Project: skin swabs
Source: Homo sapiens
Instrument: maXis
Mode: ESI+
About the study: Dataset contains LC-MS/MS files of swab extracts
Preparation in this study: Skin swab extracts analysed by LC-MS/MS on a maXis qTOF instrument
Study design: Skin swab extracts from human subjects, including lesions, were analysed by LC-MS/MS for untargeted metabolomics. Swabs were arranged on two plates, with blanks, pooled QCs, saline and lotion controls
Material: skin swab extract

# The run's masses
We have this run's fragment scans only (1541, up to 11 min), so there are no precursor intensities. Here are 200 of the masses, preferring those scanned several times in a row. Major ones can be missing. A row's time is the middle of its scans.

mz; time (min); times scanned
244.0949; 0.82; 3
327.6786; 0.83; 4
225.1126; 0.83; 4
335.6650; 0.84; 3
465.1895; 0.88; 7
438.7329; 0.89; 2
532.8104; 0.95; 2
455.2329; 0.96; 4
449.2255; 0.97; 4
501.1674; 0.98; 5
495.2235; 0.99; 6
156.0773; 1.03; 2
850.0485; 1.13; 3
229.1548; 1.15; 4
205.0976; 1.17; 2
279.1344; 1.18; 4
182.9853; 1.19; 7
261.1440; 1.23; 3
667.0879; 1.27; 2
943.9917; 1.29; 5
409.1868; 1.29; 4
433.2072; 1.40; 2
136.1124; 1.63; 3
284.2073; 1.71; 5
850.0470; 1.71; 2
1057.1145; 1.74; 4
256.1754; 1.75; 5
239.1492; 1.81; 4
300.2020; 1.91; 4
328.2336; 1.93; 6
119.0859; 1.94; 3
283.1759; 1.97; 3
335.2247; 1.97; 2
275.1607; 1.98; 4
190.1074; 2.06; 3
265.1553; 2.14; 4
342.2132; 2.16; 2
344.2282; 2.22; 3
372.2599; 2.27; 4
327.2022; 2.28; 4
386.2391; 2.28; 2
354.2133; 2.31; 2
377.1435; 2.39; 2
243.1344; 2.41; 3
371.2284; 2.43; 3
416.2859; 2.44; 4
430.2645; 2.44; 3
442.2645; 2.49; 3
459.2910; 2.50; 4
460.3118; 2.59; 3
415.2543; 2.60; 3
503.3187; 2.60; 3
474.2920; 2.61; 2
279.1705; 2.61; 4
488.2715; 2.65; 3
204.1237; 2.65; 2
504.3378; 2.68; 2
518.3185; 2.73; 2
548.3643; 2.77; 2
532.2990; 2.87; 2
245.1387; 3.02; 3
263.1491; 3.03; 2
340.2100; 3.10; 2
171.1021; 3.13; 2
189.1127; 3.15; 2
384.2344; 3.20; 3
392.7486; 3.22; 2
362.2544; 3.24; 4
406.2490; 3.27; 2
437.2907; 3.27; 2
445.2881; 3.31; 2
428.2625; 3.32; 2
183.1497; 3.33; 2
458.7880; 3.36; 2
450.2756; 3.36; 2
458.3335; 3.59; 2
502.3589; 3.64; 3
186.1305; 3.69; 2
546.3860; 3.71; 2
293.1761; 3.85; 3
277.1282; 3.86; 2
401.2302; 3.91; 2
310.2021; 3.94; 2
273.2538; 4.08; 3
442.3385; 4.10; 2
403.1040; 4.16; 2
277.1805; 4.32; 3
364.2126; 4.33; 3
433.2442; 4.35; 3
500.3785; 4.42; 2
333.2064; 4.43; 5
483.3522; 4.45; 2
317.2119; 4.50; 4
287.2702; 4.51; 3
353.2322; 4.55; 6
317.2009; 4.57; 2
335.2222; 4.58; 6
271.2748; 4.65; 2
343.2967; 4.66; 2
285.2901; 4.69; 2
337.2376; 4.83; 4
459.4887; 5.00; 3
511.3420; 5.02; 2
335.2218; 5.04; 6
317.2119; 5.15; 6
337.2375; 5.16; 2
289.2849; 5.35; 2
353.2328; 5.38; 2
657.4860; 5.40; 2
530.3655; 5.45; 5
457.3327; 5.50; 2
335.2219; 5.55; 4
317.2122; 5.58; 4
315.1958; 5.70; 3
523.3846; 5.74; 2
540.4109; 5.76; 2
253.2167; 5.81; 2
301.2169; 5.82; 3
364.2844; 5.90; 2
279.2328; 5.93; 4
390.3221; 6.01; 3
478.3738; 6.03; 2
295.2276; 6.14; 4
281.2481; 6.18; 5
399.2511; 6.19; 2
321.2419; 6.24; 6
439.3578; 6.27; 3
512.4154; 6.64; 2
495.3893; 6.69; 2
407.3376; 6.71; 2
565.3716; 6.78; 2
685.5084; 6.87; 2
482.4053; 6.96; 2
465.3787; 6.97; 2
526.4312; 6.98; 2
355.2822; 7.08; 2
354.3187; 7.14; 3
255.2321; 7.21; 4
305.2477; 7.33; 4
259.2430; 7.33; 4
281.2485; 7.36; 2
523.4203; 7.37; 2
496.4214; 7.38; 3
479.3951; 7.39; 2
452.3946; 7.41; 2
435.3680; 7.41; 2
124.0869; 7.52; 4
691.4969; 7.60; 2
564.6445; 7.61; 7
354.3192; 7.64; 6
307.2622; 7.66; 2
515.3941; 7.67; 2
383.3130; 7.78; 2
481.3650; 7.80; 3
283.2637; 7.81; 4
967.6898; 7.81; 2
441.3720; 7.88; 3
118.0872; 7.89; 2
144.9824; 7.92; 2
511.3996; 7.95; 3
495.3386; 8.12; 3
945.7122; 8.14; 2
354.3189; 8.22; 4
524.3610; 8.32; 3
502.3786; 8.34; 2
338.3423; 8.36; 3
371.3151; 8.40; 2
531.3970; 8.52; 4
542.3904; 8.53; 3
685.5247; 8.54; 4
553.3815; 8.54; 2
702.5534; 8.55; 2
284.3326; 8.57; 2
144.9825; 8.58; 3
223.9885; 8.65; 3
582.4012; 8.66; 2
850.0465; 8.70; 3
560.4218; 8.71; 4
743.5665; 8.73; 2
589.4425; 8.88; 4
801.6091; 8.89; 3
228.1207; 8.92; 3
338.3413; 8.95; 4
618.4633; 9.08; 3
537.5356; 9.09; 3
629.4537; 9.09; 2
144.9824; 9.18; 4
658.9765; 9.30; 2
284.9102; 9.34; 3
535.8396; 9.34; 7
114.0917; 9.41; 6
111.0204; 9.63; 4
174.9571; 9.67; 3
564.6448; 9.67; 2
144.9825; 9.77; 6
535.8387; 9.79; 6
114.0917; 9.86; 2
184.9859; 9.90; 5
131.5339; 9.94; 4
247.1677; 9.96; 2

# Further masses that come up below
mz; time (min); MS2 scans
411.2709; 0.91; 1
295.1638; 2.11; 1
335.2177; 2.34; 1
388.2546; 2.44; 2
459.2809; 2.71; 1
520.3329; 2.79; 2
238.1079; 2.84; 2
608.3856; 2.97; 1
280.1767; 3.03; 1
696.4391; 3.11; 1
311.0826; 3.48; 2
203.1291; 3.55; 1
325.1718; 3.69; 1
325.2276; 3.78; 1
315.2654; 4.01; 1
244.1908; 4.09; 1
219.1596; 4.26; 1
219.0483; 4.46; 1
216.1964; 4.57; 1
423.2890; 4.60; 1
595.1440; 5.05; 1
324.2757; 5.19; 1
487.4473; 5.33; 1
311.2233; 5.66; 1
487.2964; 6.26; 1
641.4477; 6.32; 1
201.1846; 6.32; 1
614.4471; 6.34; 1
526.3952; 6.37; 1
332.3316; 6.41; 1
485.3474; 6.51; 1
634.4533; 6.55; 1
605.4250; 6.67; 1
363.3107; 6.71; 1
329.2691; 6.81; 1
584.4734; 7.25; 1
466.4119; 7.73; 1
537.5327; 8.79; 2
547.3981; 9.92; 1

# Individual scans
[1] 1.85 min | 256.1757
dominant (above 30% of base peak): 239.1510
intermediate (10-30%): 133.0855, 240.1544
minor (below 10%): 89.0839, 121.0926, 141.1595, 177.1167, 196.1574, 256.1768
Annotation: Likely pentaethylene glycol, OCCOCCOCCOCCOCCO (C10H22O6, [M+NH4]+). (p = 0.88). Likely class: Organooxygen compounds.
Candidates for C10H22O6 [M+NH4]+, with the chance of each:
- pentaethylene glycol, OCCOCCOCCOCCOCCO: 88%
- none of these: 12%
Fragment ions:
- 133.0855 C6H13O3+
- 239.1510 C10H23O6+
- 256.1768 C10H26NO6+ precursor

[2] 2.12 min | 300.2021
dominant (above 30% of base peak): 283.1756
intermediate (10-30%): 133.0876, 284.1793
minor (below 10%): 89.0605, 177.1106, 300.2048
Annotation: Hexaethylene glycol, OCCOCCOCCOCCOCCOCCO; C12H26O7, [M+NH4]+. No standard was run. (p = 0.96). Likely class: Organooxygen compounds.
Candidates for C12H26O7 [M+NH4]+, with the chance of each:
- Hexaethylene glycol, OCCOCCOCCOCCOCCOCCO: 96%
- none of these: 4%
Fragment ions:
- 89.0605 C4H9O2+
- 133.0876 C6H13O3+
- 283.1756 C12H27O7+
- 300.2048 C12H30NO7+ precursor

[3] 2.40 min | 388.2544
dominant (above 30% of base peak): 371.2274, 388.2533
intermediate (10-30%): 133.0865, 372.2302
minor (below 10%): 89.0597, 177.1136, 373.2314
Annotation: Likely Octaethylene glycol, OCCOCCOCCOCCOCCOCCOCCOCCO (C16H34O9, [M+NH4]+). (p = 0.89). Likely class: Organooxygen compounds.
Candidates for C16H34O9 [M+NH4]+, with the chance of each:
- Octaethylene glycol, OCCOCCOCCOCCOCCOCCOCCOCCO: 89%
- none of these: 11%
Fragment ions:
- 89.0597 C4H9O2+
- 133.0865 C6H13O3+
- 177.1136 C8H17O4+
- 371.2274 C16H35O9+
- 388.2533 C16H38NO9+ precursor

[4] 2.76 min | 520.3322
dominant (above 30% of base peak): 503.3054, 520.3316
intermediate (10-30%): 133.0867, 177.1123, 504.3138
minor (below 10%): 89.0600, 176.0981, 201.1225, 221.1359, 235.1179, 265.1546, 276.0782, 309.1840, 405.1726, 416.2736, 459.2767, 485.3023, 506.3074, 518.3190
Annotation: Likely undecaethylene glycol, OCCOCCOCCOCCOCCOCCOCCOCCOCCOCCOCCO (C22H46O12, [M+NH4]+). (p = 0.82). Likely class: Organooxygen compounds.
Candidates for C22H46O12 [M+NH4]+, with the chance of each:
- undecaethylene glycol, OCCOCCOCCOCCOCCOCCOCCOCCOCCOCCOCCO: 82%
- none of these: 18%
Fragment ions:
- 89.0600 C4H9O2+
- 133.0867 C6H13O3+
- 177.1123 C8H17O4+
- 459.2767 C20H43O11+
- 503.3054 C22H47O12+
- 520.3316 C22H50NO12+ precursor

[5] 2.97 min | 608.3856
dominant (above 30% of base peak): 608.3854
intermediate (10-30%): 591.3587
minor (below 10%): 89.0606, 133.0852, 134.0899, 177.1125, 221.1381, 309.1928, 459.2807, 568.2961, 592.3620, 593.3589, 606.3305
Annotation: Likely HO-PEG13-OH, OCCOCCOCCOCCOCCOCCOCCOCCOCCOCCOCCOCCOCCO (C26H54O14, [M+NH4]+). (p = 0.83).
Candidates for C26H54O14 [M+NH4]+, with the chance of each:
- HO-PEG13-OH, OCCOCCOCCOCCOCCOCCOCCOCCOCCOCCOCCOCCOCCO: 83%
- none of these: 17%
Fragment ions:
- 89.0606 C4H9O2+
- 133.0852 C6H13O3+
- 177.1125 C8H17O4+
- 221.1381 C10H21O5+
- 309.1928 C14H29O7+
- 591.3587 C26H55O14+
- 608.3854 C26H58NO14+ precursor

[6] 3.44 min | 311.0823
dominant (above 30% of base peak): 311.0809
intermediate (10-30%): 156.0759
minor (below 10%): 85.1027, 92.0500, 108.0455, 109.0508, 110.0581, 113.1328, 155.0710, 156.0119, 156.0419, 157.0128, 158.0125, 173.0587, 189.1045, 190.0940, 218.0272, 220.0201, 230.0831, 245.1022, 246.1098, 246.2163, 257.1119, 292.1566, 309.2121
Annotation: Sulfadimethoxine, C12H14N4O4S, [M+H]+, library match (level 2). SMILES COc1cc(NS(=O)(=O)c2ccc(N)cc2)nc(OC)n1.
Fragment ions:
- 92.0500 C6H6N+
- 108.0455 C6H6NO+
- 155.0710 C8H11O3+
- 156.0119 C6H6NO2S+
- 156.0759 C6H10N3O2+
- 218.0272 C11H8NO2S+
- 245.1022 C12H13N4O2+
- 311.0809 C12H15N4O4S+ precursor

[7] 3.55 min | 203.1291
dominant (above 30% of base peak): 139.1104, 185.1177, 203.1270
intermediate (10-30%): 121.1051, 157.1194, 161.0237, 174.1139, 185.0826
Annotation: Tentatively Sebacic acid, O=C(O)CCCCCCCCC(=O)O (C10H18O4, [M+H]+). (p = 0.52).
Candidates for C10H18O4 [M+H]+, with the chance of each:
- Sebacic acid, O=C(O)CCCCCCCCC(=O)O: 52%
- none of these: 48%
Fragment ions:
- 139.1104 C9H15O+
- 185.1177 C10H17O3+
- 203.1270 C10H19O4+ precursor

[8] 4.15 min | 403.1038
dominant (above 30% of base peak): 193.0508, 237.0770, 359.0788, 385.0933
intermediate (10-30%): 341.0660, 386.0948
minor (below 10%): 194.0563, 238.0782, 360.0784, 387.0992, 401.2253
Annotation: Tentatively O=C(O)c1ccc(C(=O)OCCOC(=O)c2ccc(C(=O)OCCO)cc2)cc1 (C20H18O9, [M+H]+). (p = 0.55).
Candidates for C20H18O9 [M+H]+, with the chance of each:
- O=C(O)c1ccc(C(=O)OCCOC(=O)c2ccc(C(=O)OCCO)cc2)cc1: 55%
- O=C(O)c1ccc(C(=O)OCCOCCOC(=O)c2ccc(C(=O)O)cc2)cc1: 3%
- none of these: 42%
Fragment ions:
- 193.0508 C10H9O4+
- 237.0770 C12H13O5+
- 341.0660 C18H13O7+
- 359.0788 C18H15O8+
- 385.0933 C20H17O8+

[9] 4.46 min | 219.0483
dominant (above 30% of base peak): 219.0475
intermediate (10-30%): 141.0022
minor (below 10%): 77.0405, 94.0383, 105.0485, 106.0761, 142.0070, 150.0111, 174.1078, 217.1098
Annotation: Tentatively Diphenylsulfone, O=S(=O)(c1ccccc1)c1ccccc1 (C12H10O2S, [M+H]+). (p = 0.69).
Candidates for C12H10O2S [M+H]+, with the chance of each:
- Diphenylsulfone, O=S(=O)(c1ccccc1)c1ccccc1: 69%
- none of these: 31%
Fragment ions:
- 141.0022 C6H5O2S+
- 219.0475 C12H11O2S+ precursor

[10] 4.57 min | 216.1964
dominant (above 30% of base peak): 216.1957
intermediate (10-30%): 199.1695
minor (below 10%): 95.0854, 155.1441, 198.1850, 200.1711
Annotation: [M+H]+ of C12H25NO2; a weak lead is NAE 10:0, CCCCCCCCCC(=O)NCCO or something close to it. (p = 0.50).
Candidates for C12H25NO2 [M+H]+, with the chance of each:
- NAE 10:0, CCCCCCCCCC(=O)NCCO: 45%
- 2-aminoethyl decanoate, CCCCCCCCCC(=O)OCCN: 7%
- none of these: 48%
Fragment ions:
- 95.0854 C7H11+
- 155.1441 C10H19O+
- 198.1850 C12H24NO+
- 199.1695 C12H23O2+
- 216.1957 C12H26NO2+ precursor

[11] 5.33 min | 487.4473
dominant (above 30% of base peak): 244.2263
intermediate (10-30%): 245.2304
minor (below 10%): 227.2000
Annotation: [2M+H]+ of C14H29NO2; a weak lead is N-lauroylethanolamine, CCCCCCCCCCCC(=O)NCCO or something close to it. Another ion of the same compound would help confirm this. (p = 0.55).
Fragment ions:
- 227.2000 C14H27O2+
- 244.2263 C14H30NO2+

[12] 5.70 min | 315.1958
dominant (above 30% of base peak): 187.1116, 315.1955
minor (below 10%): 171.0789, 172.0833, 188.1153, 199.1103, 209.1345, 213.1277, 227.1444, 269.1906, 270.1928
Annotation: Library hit: 1,4a-dimethyl-9-oxo-7-propan-2-yl-3,4,10,10a-tetrahydro-2H-phenanthrene-1-carboxylic acid; C20H26O3; [M+H]+; CC(C)c1ccc2c(c1)C(=O)CC1C(C)(C(=O)O)CCCC21C. A positional isomer or stereoisomer could give the same spectrum.
Fragment ions:
- 171.0789 C12H11O+
- 187.1116 C13H15O+
- 199.1103 C14H15O+
- 209.1345 C16H17+
- 213.1277 C15H17O+
- 227.1444 C16H19O+
- 269.1906 C19H25O+
- 315.1955 C20H27O3+ precursor

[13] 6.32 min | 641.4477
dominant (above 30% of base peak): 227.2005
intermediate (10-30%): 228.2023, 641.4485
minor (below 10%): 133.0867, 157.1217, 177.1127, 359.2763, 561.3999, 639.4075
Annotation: Likely CCCCCCCCCCCC(=O)OCCOCCOCCOCCOCCOCCOCCOCCOCCOCCO or a close isomer (C32H64O12, [M+H]+). (p = 0.76).
Fragment ions:
- 227.2005 C14H27O2+
- 359.2763 C20H39O5+
- 561.3999 C30H57O9+
- 641.4485 C32H65O12+ precursor

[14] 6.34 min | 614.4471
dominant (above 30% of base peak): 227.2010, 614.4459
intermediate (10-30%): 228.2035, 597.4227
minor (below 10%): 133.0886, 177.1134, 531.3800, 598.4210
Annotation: Likely CCCCCCCCCCCC(=O)OCCOCCOCCOCCOCCOCCOCCOCCOCCO or a close isomer (C30H60O11, [M+NH4]+). (p = 0.70).
Fragment ions:
- 227.2010 C14H27O2+
- 597.4227 C30H61O11+
- 598.4210 C29H60NO11+
- 614.4459 C30H64NO11+ precursor

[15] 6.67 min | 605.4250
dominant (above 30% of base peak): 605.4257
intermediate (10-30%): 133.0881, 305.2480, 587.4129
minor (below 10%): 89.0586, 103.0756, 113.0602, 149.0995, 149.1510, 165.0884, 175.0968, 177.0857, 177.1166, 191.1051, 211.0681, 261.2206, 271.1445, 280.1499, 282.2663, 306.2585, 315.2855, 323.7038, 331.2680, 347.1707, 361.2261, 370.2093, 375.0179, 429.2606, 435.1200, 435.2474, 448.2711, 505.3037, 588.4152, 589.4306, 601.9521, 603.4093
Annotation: [M+Na]+ of C30H62O10; a weak lead is Polidocanol, CCCCCCCCCCCCOCCOCCOCCOCCOCCOCCOCCOCCOCCO or something close to it. Another ion of the same compound would help confirm this. (p = 0.56).
Fragment ions:
- 89.0586 C4H9O2+
- 103.0756 C5H11O2+
- 113.0602 C6H9O2+
- 175.0968 C8H15O4+
- 347.1707 C14H28NaO8+
- 505.3037 C23H46NaO10+
- 587.4129 C30H60NaO9+
- 605.4257 C30H62NaO10+ precursor

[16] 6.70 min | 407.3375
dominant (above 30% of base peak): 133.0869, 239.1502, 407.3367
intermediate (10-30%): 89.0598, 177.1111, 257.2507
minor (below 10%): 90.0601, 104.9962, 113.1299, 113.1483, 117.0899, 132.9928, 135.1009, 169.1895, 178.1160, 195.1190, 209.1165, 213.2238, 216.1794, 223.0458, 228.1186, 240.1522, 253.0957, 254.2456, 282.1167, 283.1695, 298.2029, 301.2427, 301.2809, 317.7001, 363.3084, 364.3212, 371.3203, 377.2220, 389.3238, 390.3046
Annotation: [M+H]+ of C22H46O6; a weak lead is Laureth-5, CCCCCCCCCCCCOCCOCCOCCOCCOCCO or something close to it. (p = 0.62). Likely class: Organooxygen compounds.
Fragment ions:
- 117.0899 C6H13O2+
- 135.1009 C6H15O3+
- 213.2238 C14H29O+
- 239.1502 C10H23O6+
- 257.2507 C16H33O2+
- 363.3084 C20H43O5+
- 371.3203 C22H43O4+
- 389.3238 C22H45O5+
- 407.3367 C22H47O6+ precursor

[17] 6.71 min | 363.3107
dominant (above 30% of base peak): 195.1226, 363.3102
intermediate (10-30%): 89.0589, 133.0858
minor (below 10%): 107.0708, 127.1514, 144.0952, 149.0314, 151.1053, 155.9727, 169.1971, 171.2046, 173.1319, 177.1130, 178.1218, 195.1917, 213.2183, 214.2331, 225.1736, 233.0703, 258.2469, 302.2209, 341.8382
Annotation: [M+H]+ of C20H42O5; a weak lead is 3,6,9,12-Tetraoxatetracosan-1-ol, CCCCCCCCCCCCOCCOCCOCCOCCO or something close to it. (p = 0.55).
Candidates for C20H42O5 [M+H]+, with the chance of each:
- 3,6,9,12-Tetraoxatetracosan-1-ol, CCCCCCCCCCCCOCCOCCOCCOCCO: 39%
- none of these: 61%
Fragment ions:
- 107.0708 C4H11O3+
- 169.1971 C12H25+
- 195.1226 C8H19O5+
- 363.3102 C20H43O5+ precursor

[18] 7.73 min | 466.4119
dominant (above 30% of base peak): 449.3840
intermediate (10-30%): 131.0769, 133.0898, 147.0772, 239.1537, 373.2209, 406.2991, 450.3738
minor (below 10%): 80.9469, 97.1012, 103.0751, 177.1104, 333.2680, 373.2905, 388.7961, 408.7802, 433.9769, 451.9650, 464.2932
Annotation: [M+NH4]+ of C25H52O6; a weak lead is CCCCCCCCCCCCCCCOCCOCCOCCOCCOCCO or something close to it. A better scan would help confirm this. (p = 0.51).
Fragment ions:
- 97.1012 C7H13+
- 103.0751 C5H11O2+
- 449.3840 C25H53O6+

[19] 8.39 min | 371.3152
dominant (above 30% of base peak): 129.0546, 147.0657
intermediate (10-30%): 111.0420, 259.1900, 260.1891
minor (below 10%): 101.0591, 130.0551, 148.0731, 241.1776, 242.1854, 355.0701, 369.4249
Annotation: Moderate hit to Di(2-ethylhexyl) adipate, CCCCC(CC)COC(=O)CCCCC(=O)OCC(CC)CCCC; C22H42O4 as [M+H]+. The formula is firmer than the structure.
Fragment ions:
- 101.0591 C5H9O2+
- 129.0546 C6H9O3+
- 147.0657 C6H11O4+
- 241.1776 C14H25O3+
- 259.1900 C14H27O4+

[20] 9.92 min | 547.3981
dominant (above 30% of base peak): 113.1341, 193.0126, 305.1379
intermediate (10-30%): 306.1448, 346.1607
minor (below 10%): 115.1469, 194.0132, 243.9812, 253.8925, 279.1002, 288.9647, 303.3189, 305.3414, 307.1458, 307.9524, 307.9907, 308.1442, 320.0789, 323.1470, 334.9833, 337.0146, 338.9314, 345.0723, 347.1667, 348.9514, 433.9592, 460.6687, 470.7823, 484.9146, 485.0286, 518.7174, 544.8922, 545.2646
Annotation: [M+H]+ of C33H54O6; a weak lead is Tris(2-ethylhexyl)trimellitate, CCCCC(CC)COC(=O)c1ccc(C(=O)OCC(CC)CCCC)c(C(=O)OCC(CC)CCCC)c1 or something close to it. (p = 0.58). Likely class: Benzene and substituted derivatives.
Candidates for C33H54O6 [M+H]+, with the chance of each:
- Tris(2-ethylhexyl)trimellitate, CCCCC(CC)COC(=O)c1ccc(C(=O)OCC(CC)CCCC)c(C(=O)OCC(CC)CCCC)c1: 21%
- trioctyl benzene-1,2,4-tricarboxylate, CCCCCCCCOC(=O)c1ccc(C(=O)OCCCCCCCC)c(C(=O)OCCCCCCCC)c1: 16%
- none of these: 63%
Fragment ions:
- 113.1341 C8H17+
- 115.1469 C8H19+
- 193.0126 C9H5O5+
- 305.1379 C17H21O5+
- 323.1470 C17H23O6+

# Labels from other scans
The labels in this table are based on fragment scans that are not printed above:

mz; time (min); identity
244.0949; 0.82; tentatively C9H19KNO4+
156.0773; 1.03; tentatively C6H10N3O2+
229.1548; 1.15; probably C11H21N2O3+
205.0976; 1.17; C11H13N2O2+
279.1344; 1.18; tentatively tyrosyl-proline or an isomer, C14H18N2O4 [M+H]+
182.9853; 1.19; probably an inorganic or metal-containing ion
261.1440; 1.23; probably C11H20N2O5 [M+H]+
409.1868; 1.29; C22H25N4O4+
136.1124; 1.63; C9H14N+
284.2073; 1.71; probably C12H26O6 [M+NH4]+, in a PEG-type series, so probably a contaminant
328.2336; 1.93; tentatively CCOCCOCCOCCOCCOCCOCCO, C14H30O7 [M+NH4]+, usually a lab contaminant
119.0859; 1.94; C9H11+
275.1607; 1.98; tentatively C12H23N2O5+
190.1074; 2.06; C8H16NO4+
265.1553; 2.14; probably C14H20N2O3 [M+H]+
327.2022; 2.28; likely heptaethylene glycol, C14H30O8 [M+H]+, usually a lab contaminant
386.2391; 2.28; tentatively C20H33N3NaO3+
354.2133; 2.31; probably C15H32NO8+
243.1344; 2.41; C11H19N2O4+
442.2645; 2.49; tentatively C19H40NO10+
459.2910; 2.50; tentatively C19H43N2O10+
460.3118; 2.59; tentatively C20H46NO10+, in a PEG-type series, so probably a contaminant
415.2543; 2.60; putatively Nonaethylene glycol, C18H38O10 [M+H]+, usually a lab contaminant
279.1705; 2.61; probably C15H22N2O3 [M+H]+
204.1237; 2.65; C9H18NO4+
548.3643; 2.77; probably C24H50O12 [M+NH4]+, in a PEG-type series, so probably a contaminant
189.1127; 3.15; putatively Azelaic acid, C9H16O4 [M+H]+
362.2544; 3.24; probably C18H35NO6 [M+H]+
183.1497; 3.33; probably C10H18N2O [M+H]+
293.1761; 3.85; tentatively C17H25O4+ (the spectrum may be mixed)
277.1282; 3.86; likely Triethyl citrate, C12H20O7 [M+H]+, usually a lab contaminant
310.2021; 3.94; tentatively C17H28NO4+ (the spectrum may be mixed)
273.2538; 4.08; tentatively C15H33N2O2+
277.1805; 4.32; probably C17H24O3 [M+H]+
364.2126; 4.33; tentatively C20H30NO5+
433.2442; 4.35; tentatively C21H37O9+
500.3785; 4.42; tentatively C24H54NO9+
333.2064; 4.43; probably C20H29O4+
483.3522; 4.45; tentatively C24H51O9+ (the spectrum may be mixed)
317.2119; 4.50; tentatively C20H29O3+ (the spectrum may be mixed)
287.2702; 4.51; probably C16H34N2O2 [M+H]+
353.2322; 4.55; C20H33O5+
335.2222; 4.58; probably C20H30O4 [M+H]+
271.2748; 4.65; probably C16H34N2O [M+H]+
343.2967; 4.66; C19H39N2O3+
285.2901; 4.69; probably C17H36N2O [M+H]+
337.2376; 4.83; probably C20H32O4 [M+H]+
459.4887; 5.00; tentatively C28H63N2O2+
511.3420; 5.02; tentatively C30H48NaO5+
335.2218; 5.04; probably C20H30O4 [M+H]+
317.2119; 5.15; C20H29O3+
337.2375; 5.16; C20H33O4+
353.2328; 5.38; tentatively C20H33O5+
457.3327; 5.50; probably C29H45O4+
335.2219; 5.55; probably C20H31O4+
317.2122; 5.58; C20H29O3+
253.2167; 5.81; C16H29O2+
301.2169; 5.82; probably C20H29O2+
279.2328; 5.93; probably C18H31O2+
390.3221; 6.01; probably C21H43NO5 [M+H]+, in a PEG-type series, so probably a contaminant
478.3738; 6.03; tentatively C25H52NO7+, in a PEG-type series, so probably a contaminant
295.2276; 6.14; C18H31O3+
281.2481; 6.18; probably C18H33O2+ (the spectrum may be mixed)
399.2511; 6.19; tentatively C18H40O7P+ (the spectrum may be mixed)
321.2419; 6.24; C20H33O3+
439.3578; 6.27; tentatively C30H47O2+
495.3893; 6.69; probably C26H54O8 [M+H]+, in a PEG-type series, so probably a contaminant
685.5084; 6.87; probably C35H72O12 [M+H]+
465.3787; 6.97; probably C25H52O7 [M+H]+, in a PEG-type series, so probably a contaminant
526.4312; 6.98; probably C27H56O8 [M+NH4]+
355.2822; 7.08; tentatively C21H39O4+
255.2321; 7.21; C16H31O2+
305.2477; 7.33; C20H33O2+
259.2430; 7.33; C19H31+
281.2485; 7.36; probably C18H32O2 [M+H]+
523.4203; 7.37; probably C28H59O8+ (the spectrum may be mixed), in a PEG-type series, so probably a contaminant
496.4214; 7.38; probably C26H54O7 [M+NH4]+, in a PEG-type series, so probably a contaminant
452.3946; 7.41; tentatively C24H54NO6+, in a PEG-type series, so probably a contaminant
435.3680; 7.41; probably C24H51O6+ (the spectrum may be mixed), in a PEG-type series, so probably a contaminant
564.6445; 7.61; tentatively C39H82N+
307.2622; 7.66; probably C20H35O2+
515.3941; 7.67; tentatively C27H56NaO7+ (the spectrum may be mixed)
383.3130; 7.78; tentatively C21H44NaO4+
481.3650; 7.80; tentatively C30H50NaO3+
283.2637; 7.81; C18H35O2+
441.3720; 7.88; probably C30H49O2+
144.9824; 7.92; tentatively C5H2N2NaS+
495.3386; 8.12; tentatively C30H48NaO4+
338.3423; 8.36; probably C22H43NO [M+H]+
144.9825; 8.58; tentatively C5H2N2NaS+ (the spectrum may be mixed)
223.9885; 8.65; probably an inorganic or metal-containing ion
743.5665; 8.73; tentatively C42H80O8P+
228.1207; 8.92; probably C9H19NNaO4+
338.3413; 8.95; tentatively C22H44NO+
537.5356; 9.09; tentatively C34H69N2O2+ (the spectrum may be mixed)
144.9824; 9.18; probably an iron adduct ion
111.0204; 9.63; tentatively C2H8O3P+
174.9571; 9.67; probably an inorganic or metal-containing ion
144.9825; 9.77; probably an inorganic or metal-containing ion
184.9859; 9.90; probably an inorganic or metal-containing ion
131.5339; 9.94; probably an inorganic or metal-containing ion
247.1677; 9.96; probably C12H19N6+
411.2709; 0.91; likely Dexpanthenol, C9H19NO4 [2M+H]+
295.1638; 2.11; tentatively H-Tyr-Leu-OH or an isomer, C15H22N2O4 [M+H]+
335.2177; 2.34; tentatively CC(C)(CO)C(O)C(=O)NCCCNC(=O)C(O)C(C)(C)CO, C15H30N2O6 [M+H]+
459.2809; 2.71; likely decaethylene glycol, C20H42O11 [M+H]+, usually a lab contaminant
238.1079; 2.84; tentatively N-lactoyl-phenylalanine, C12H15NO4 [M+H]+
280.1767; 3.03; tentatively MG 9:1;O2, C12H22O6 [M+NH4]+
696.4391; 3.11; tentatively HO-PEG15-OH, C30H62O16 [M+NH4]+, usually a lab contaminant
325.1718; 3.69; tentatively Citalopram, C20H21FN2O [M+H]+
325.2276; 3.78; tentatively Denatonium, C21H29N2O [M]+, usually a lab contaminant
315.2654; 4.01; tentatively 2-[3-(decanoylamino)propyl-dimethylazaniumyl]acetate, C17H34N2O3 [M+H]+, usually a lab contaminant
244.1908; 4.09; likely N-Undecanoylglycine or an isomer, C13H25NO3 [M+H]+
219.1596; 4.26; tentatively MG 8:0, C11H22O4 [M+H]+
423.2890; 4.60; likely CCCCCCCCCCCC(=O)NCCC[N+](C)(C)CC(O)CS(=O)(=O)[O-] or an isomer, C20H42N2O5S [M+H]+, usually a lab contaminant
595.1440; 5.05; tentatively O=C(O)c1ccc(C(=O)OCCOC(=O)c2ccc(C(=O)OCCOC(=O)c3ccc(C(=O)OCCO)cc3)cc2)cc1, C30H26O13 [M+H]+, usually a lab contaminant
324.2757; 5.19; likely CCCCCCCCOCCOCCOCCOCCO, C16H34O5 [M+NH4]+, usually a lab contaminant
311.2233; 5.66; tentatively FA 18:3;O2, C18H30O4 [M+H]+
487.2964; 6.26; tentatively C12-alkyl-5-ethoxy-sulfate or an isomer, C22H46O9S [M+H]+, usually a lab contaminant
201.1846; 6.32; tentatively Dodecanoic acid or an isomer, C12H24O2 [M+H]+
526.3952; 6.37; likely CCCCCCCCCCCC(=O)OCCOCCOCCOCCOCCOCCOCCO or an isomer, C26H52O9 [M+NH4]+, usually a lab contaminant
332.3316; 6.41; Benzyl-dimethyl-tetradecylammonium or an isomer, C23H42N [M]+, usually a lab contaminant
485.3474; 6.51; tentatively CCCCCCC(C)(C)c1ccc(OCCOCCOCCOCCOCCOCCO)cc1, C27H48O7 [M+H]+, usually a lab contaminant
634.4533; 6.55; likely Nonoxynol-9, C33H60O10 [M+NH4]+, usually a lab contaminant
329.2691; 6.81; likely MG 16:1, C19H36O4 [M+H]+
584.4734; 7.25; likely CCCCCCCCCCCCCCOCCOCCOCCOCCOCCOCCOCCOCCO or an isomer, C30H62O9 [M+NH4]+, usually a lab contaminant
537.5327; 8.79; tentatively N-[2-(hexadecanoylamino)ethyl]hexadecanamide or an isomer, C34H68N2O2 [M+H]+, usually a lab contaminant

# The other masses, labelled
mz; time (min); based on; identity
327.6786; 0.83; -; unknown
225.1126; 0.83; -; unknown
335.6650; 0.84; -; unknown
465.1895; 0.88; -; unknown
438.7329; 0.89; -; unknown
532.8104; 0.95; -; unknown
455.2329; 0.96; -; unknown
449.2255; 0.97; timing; probably [2M+K]+ of the molecule that gives 411.2709 (likely Dexpanthenol)
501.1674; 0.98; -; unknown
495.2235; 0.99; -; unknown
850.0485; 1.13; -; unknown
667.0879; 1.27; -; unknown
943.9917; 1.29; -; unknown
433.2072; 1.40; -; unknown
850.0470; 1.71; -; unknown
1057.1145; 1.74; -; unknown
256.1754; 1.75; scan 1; likely pentaethylene glycol, C10H22O6 [M+NH4]+, usually a lab contaminant
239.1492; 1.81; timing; probably [M+H]+ of the molecule that gives 256.1754 (likely pentaethylene glycol), usually a lab contaminant
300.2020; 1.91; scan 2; Hexaethylene glycol, C12H26O7 [M+NH4]+, usually a lab contaminant
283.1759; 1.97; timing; probably [M+H]+ of the molecule that gives 300.2020 (Hexaethylene glycol), usually a lab contaminant
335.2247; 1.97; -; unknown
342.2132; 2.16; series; likely an ethoxylated polymer, in a series 44.026 Da apart in neutral mass
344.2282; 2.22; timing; probably [M+NH4]+ of the molecule that gives 327.2022 (likely heptaethylene glycol), usually a lab contaminant
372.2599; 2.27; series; likely an ethoxylated polymer, in a series 44.026 Da apart in neutral mass
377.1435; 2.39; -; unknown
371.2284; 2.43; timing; probably [M+H]+ of the molecule that gives 388.2546 (likely Octaethylene glycol), usually a lab contaminant
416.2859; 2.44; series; likely an ethoxylated polymer, in a series 44.026 Da apart in neutral mass
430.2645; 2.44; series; likely an ethoxylated polymer, in a series 44.026 Da apart in neutral mass
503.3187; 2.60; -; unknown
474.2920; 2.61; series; likely an ethoxylated polymer, in a series 44.026 Da apart in neutral mass
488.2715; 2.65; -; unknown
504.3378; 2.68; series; likely an ethoxylated polymer, in a series 44.026 Da apart in neutral mass
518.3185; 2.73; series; likely an ethoxylated polymer, in a series 44.026 Da apart in neutral mass
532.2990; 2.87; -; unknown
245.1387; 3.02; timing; probably [M+H-H2O]+ of the molecule that gives 280.1767 (tentatively MG 9:1;O2)
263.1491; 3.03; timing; probably [M+H]+ of the molecule that gives 280.1767 (tentatively MG 9:1;O2)
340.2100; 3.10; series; likely an ethoxylated polymer, in a series 44.026 Da apart in neutral mass
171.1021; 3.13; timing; probably [M+H-H2O]+ of the molecule that gives 189.1127 (putatively Azelaic acid)
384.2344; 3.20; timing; probably [M+Na]+ of the molecule that gives 362.2544 (C18H35NO6)
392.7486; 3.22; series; likely an ethoxylated polymer, in a series 44.026 Da apart in neutral mass
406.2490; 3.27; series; likely an ethoxylated polymer, in a series 44.026 Da apart in neutral mass
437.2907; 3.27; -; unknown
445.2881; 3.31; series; likely an ethoxylated polymer, in a series 44.026 Da apart in neutral mass
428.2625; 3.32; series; likely an ethoxylated polymer, in a series 44.026 Da apart in neutral mass
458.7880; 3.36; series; likely an ethoxylated polymer, in a series 44.026 Da apart in neutral mass
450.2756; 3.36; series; likely an ethoxylated polymer, in a series 44.026 Da apart in neutral mass
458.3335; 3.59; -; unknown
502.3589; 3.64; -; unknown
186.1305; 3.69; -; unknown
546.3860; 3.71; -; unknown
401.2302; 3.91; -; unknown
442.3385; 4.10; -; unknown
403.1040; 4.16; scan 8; tentatively O=C(O)c1ccc(C(=O)OCCOC(=O)c2ccc(C(=O)OCCO)cc2)cc1, C20H18O9 [M+H]+, usually a lab contaminant
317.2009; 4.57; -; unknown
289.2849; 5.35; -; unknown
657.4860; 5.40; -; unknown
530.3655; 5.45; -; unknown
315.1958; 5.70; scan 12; putatively 1,4a-dimethyl-9-oxo-7-propan-2-yl-3,4,10,10a-tetrahydro-2H-phenanthrene-1-carboxylic acid, C20H26O3 [M+H]+
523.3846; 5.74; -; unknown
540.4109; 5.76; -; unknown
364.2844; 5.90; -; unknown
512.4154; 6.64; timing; probably [M+NH4]+ of the molecule that gives 495.3893 (C26H54O8), in a PEG-type series, so probably a contaminant
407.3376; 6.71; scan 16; tentatively Laureth-5 or an isomer, C22H46O6 [M+H]+, usually a lab contaminant
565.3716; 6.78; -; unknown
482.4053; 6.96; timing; probably [M+NH4]+ of the molecule that gives 465.3787 (C25H52O7), in a PEG-type series, so probably a contaminant
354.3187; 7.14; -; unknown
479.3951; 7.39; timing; probably [M+H]+ of the molecule that gives 496.4214 (C26H54O7), in a PEG-type series, so probably a contaminant
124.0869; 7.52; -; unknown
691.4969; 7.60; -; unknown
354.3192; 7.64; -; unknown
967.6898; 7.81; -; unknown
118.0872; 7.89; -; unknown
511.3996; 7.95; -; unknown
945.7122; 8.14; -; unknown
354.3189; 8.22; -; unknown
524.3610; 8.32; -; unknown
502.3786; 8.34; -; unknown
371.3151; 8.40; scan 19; tentatively Di(2-ethylhexyl) adipate or an isomer, C22H42O4 [M+H]+, usually a lab contaminant
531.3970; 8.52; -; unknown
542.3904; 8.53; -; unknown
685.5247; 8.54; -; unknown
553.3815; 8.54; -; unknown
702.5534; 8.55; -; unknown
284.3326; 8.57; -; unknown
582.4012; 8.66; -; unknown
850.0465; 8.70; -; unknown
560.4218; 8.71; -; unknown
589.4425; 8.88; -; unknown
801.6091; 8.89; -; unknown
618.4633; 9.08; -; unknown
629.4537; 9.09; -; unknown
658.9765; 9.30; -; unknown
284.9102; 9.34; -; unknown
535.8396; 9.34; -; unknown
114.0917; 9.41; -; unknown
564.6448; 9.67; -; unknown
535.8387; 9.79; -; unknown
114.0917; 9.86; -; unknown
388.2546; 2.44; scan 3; likely Octaethylene glycol, C16H34O9 [M+NH4]+, usually a lab contaminant
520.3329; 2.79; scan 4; likely undecaethylene glycol, C22H46O12 [M+NH4]+, usually a lab contaminant
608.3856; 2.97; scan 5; likely HO-PEG13-OH, C26H54O14 [M+NH4]+, usually a lab contaminant
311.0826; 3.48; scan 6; putatively Sulfadimethoxine, C12H14N4O4S [M+H]+, often an added standard
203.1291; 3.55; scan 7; tentatively Sebacic acid, C10H18O4 [M+H]+
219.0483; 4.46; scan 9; tentatively Diphenylsulfone, C12H10O2S [M+H]+, usually a lab contaminant
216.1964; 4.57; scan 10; tentatively NAE 10:0 or an isomer, C12H25NO2 [M+H]+
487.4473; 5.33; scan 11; tentatively N-lauroylethanolamine or an isomer, C14H29NO2 [2M+H]+
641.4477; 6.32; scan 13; likely CCCCCCCCCCCC(=O)OCCOCCOCCOCCOCCOCCOCCOCCOCCOCCO or an isomer, C32H64O12 [M+H]+, usually a lab contaminant
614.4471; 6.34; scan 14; likely CCCCCCCCCCCC(=O)OCCOCCOCCOCCOCCOCCOCCOCCOCCO or an isomer, C30H60O11 [M+NH4]+, usually a lab contaminant
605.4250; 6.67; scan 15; tentatively Polidocanol or an isomer, C30H62O10 [M+Na]+, usually a lab contaminant
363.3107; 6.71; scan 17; tentatively 3,6,9,12-Tetraoxatetracosan-1-ol or an isomer, C20H42O5 [M+H]+, usually a lab contaminant
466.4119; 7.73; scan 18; tentatively CCCCCCCCCCCCCCCOCCOCCOCCOCCOCCO or an isomer, C25H52O6 [M+NH4]+, usually a lab contaminant
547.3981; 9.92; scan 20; tentatively Tris(2-ethylhexyl)trimellitate or an isomer, C33H54O6 [M+H]+, usually a lab contaminant

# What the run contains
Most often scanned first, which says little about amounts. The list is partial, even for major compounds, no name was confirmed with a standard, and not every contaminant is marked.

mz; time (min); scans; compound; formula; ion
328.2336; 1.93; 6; tentatively CCOCCOCCOCCOCCOCCOCCO, usually a lab contaminant; C14H30O7; [M+NH4]+
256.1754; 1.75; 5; likely pentaethylene glycol, usually a lab contaminant; C10H22O6; [M+NH4]+
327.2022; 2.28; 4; likely heptaethylene glycol, usually a lab contaminant; C14H30O8; [M+H]+
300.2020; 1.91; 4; Hexaethylene glycol, usually a lab contaminant; C12H26O7; [M+NH4]+
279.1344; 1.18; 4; tentatively tyrosyl-proline or an isomer; C14H18N2O4; [M+H]+
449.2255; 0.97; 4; likely Dexpanthenol; C9H19NO4; probably [2M+K]+
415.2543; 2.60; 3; putatively Nonaethylene glycol, usually a lab contaminant; C18H38O10; [M+H]+
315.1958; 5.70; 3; putatively 1,4a-dimethyl-9-oxo-7-propan-2-yl-3,4,10,10a-tetrahydro-2H-phenanthrene-1-carboxylic acid; C20H26O3; [M+H]+
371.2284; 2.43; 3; likely Octaethylene glycol, usually a lab contaminant; C16H34O9; probably [M+H]+
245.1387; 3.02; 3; tentatively MG 9:1;O2; C12H22O6; probably [M+H-H2O]+
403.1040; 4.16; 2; tentatively O=C(O)c1ccc(C(=O)OCCOC(=O)c2ccc(C(=O)OCCO)cc2)cc1, usually a lab contaminant; C20H18O9; [M+H]+
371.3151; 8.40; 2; tentatively Di(2-ethylhexyl) adipate or an isomer, usually a lab contaminant; C22H42O4; [M+H]+
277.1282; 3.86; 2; likely Triethyl citrate, usually a lab contaminant; C12H20O7; [M+H]+
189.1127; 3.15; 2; putatively Azelaic acid; C9H16O4; [M+H]+
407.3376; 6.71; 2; tentatively Laureth-5 or an isomer, usually a lab contaminant; C22H46O6; [M+H]+
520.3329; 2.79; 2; likely undecaethylene glycol, usually a lab contaminant; C22H46O12; [M+NH4]+
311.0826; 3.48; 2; putatively Sulfadimethoxine, often an added standard; C12H14N4O4S; [M+H]+
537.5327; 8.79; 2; tentatively N-[2-(hexadecanoylamino)ethyl]hexadecanamide or an isomer, usually a lab contaminant; C34H68N2O2; [M+H]+
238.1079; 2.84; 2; tentatively N-lactoyl-phenylalanine; C12H15NO4; [M+H]+
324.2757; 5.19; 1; likely CCCCCCCCOCCOCCOCCOCCO, usually a lab contaminant; C16H34O5; [M+NH4]+
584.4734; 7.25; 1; likely CCCCCCCCCCCCCCOCCOCCOCCOCCOCCOCCOCCOCCO or an isomer, usually a lab contaminant; C30H62O9; [M+NH4]+
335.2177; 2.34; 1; tentatively CC(C)(CO)C(O)C(=O)NCCCNC(=O)C(O)C(C)(C)CO; C15H30N2O6; [M+H]+
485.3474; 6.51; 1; tentatively CCCCCCC(C)(C)c1ccc(OCCOCCOCCOCCOCCOCCO)cc1, usually a lab contaminant; C27H48O7; [M+H]+
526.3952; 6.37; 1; likely CCCCCCCCCCCC(=O)OCCOCCOCCOCCOCCOCCOCCO or an isomer, usually a lab contaminant; C26H52O9; [M+NH4]+
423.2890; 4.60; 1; likely CCCCCCCCCCCC(=O)NCCC[N+](C)(C)CC(O)CS(=O)(=O)[O-] or an isomer, usually a lab contaminant; C20H42N2O5S; [M+H]+
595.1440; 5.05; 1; tentatively O=C(O)c1ccc(C(=O)OCCOC(=O)c2ccc(C(=O)OCCOC(=O)c3ccc(C(=O)OCCO)cc3)cc2)cc1, usually a lab contaminant; C30H26O13; [M+H]+
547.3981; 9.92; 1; tentatively Tris(2-ethylhexyl)trimellitate or an isomer, usually a lab contaminant; C33H54O6; [M+H]+
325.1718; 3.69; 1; tentatively Citalopram; C20H21FN2O; [M+H]+
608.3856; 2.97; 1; likely HO-PEG13-OH, usually a lab contaminant; C26H54O14; [M+NH4]+
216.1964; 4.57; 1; tentatively NAE 10:0 or an isomer; C12H25NO2; [M+H]+
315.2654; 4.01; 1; tentatively 2-[3-(decanoylamino)propyl-dimethylazaniumyl]acetate, usually a lab contaminant; C17H34N2O3; [M+H]+
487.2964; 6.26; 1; tentatively C12-alkyl-5-ethoxy-sulfate or an isomer, usually a lab contaminant; C22H46O9S; [M+H]+
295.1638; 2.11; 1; tentatively H-Tyr-Leu-OH or an isomer; C15H22N2O4; [M+H]+
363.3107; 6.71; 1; tentatively 3,6,9,12-Tetraoxatetracosan-1-ol or an isomer, usually a lab contaminant; C20H42O5; [M+H]+
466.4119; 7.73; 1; tentatively CCCCCCCCCCCCCCCOCCOCCOCCOCCOCCO or an isomer, usually a lab contaminant; C25H52O6; [M+NH4]+
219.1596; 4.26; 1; tentatively MG 8:0; C11H22O4; [M+H]+
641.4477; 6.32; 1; likely CCCCCCCCCCCC(=O)OCCOCCOCCOCCOCCOCCOCCOCCOCCOCCO or an isomer, usually a lab contaminant; C32H64O12; [M+H]+
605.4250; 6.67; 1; tentatively Polidocanol or an isomer, usually a lab contaminant; C30H62O10; [M+Na]+
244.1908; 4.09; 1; likely N-Undecanoylglycine or an isomer; C13H25NO3; [M+H]+
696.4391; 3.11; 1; tentatively HO-PEG15-OH, usually a lab contaminant; C30H62O16; [M+NH4]+
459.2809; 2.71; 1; likely decaethylene glycol, usually a lab contaminant; C20H42O11; [M+H]+
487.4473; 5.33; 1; tentatively N-lauroylethanolamine or an isomer; C14H29NO2; [2M+H]+
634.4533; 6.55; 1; likely Nonoxynol-9, usually a lab contaminant; C33H60O10; [M+NH4]+
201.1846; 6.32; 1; tentatively Dodecanoic acid or an isomer; C12H24O2; [M+H]+
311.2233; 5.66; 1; tentatively FA 18:3;O2; C18H30O4; [M+H]+
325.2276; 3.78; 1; tentatively Denatonium, usually a lab contaminant; C21H29N2O; [M]+
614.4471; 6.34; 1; likely CCCCCCCCCCCC(=O)OCCOCCOCCOCCOCCOCCOCCOCCOCCO or an isomer, usually a lab contaminant; C30H60O11; [M+NH4]+
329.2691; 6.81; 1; likely MG 16:1; C19H36O4; [M+H]+
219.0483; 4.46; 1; tentatively Diphenylsulfone, usually a lab contaminant; C12H10O2S; [M+H]+
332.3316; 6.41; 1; Benzyl-dimethyl-tetradecylammonium or an isomer, usually a lab contaminant; C23H42N; [M]+
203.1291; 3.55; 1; tentatively Sebacic acid; C10H18O4; [M+H]+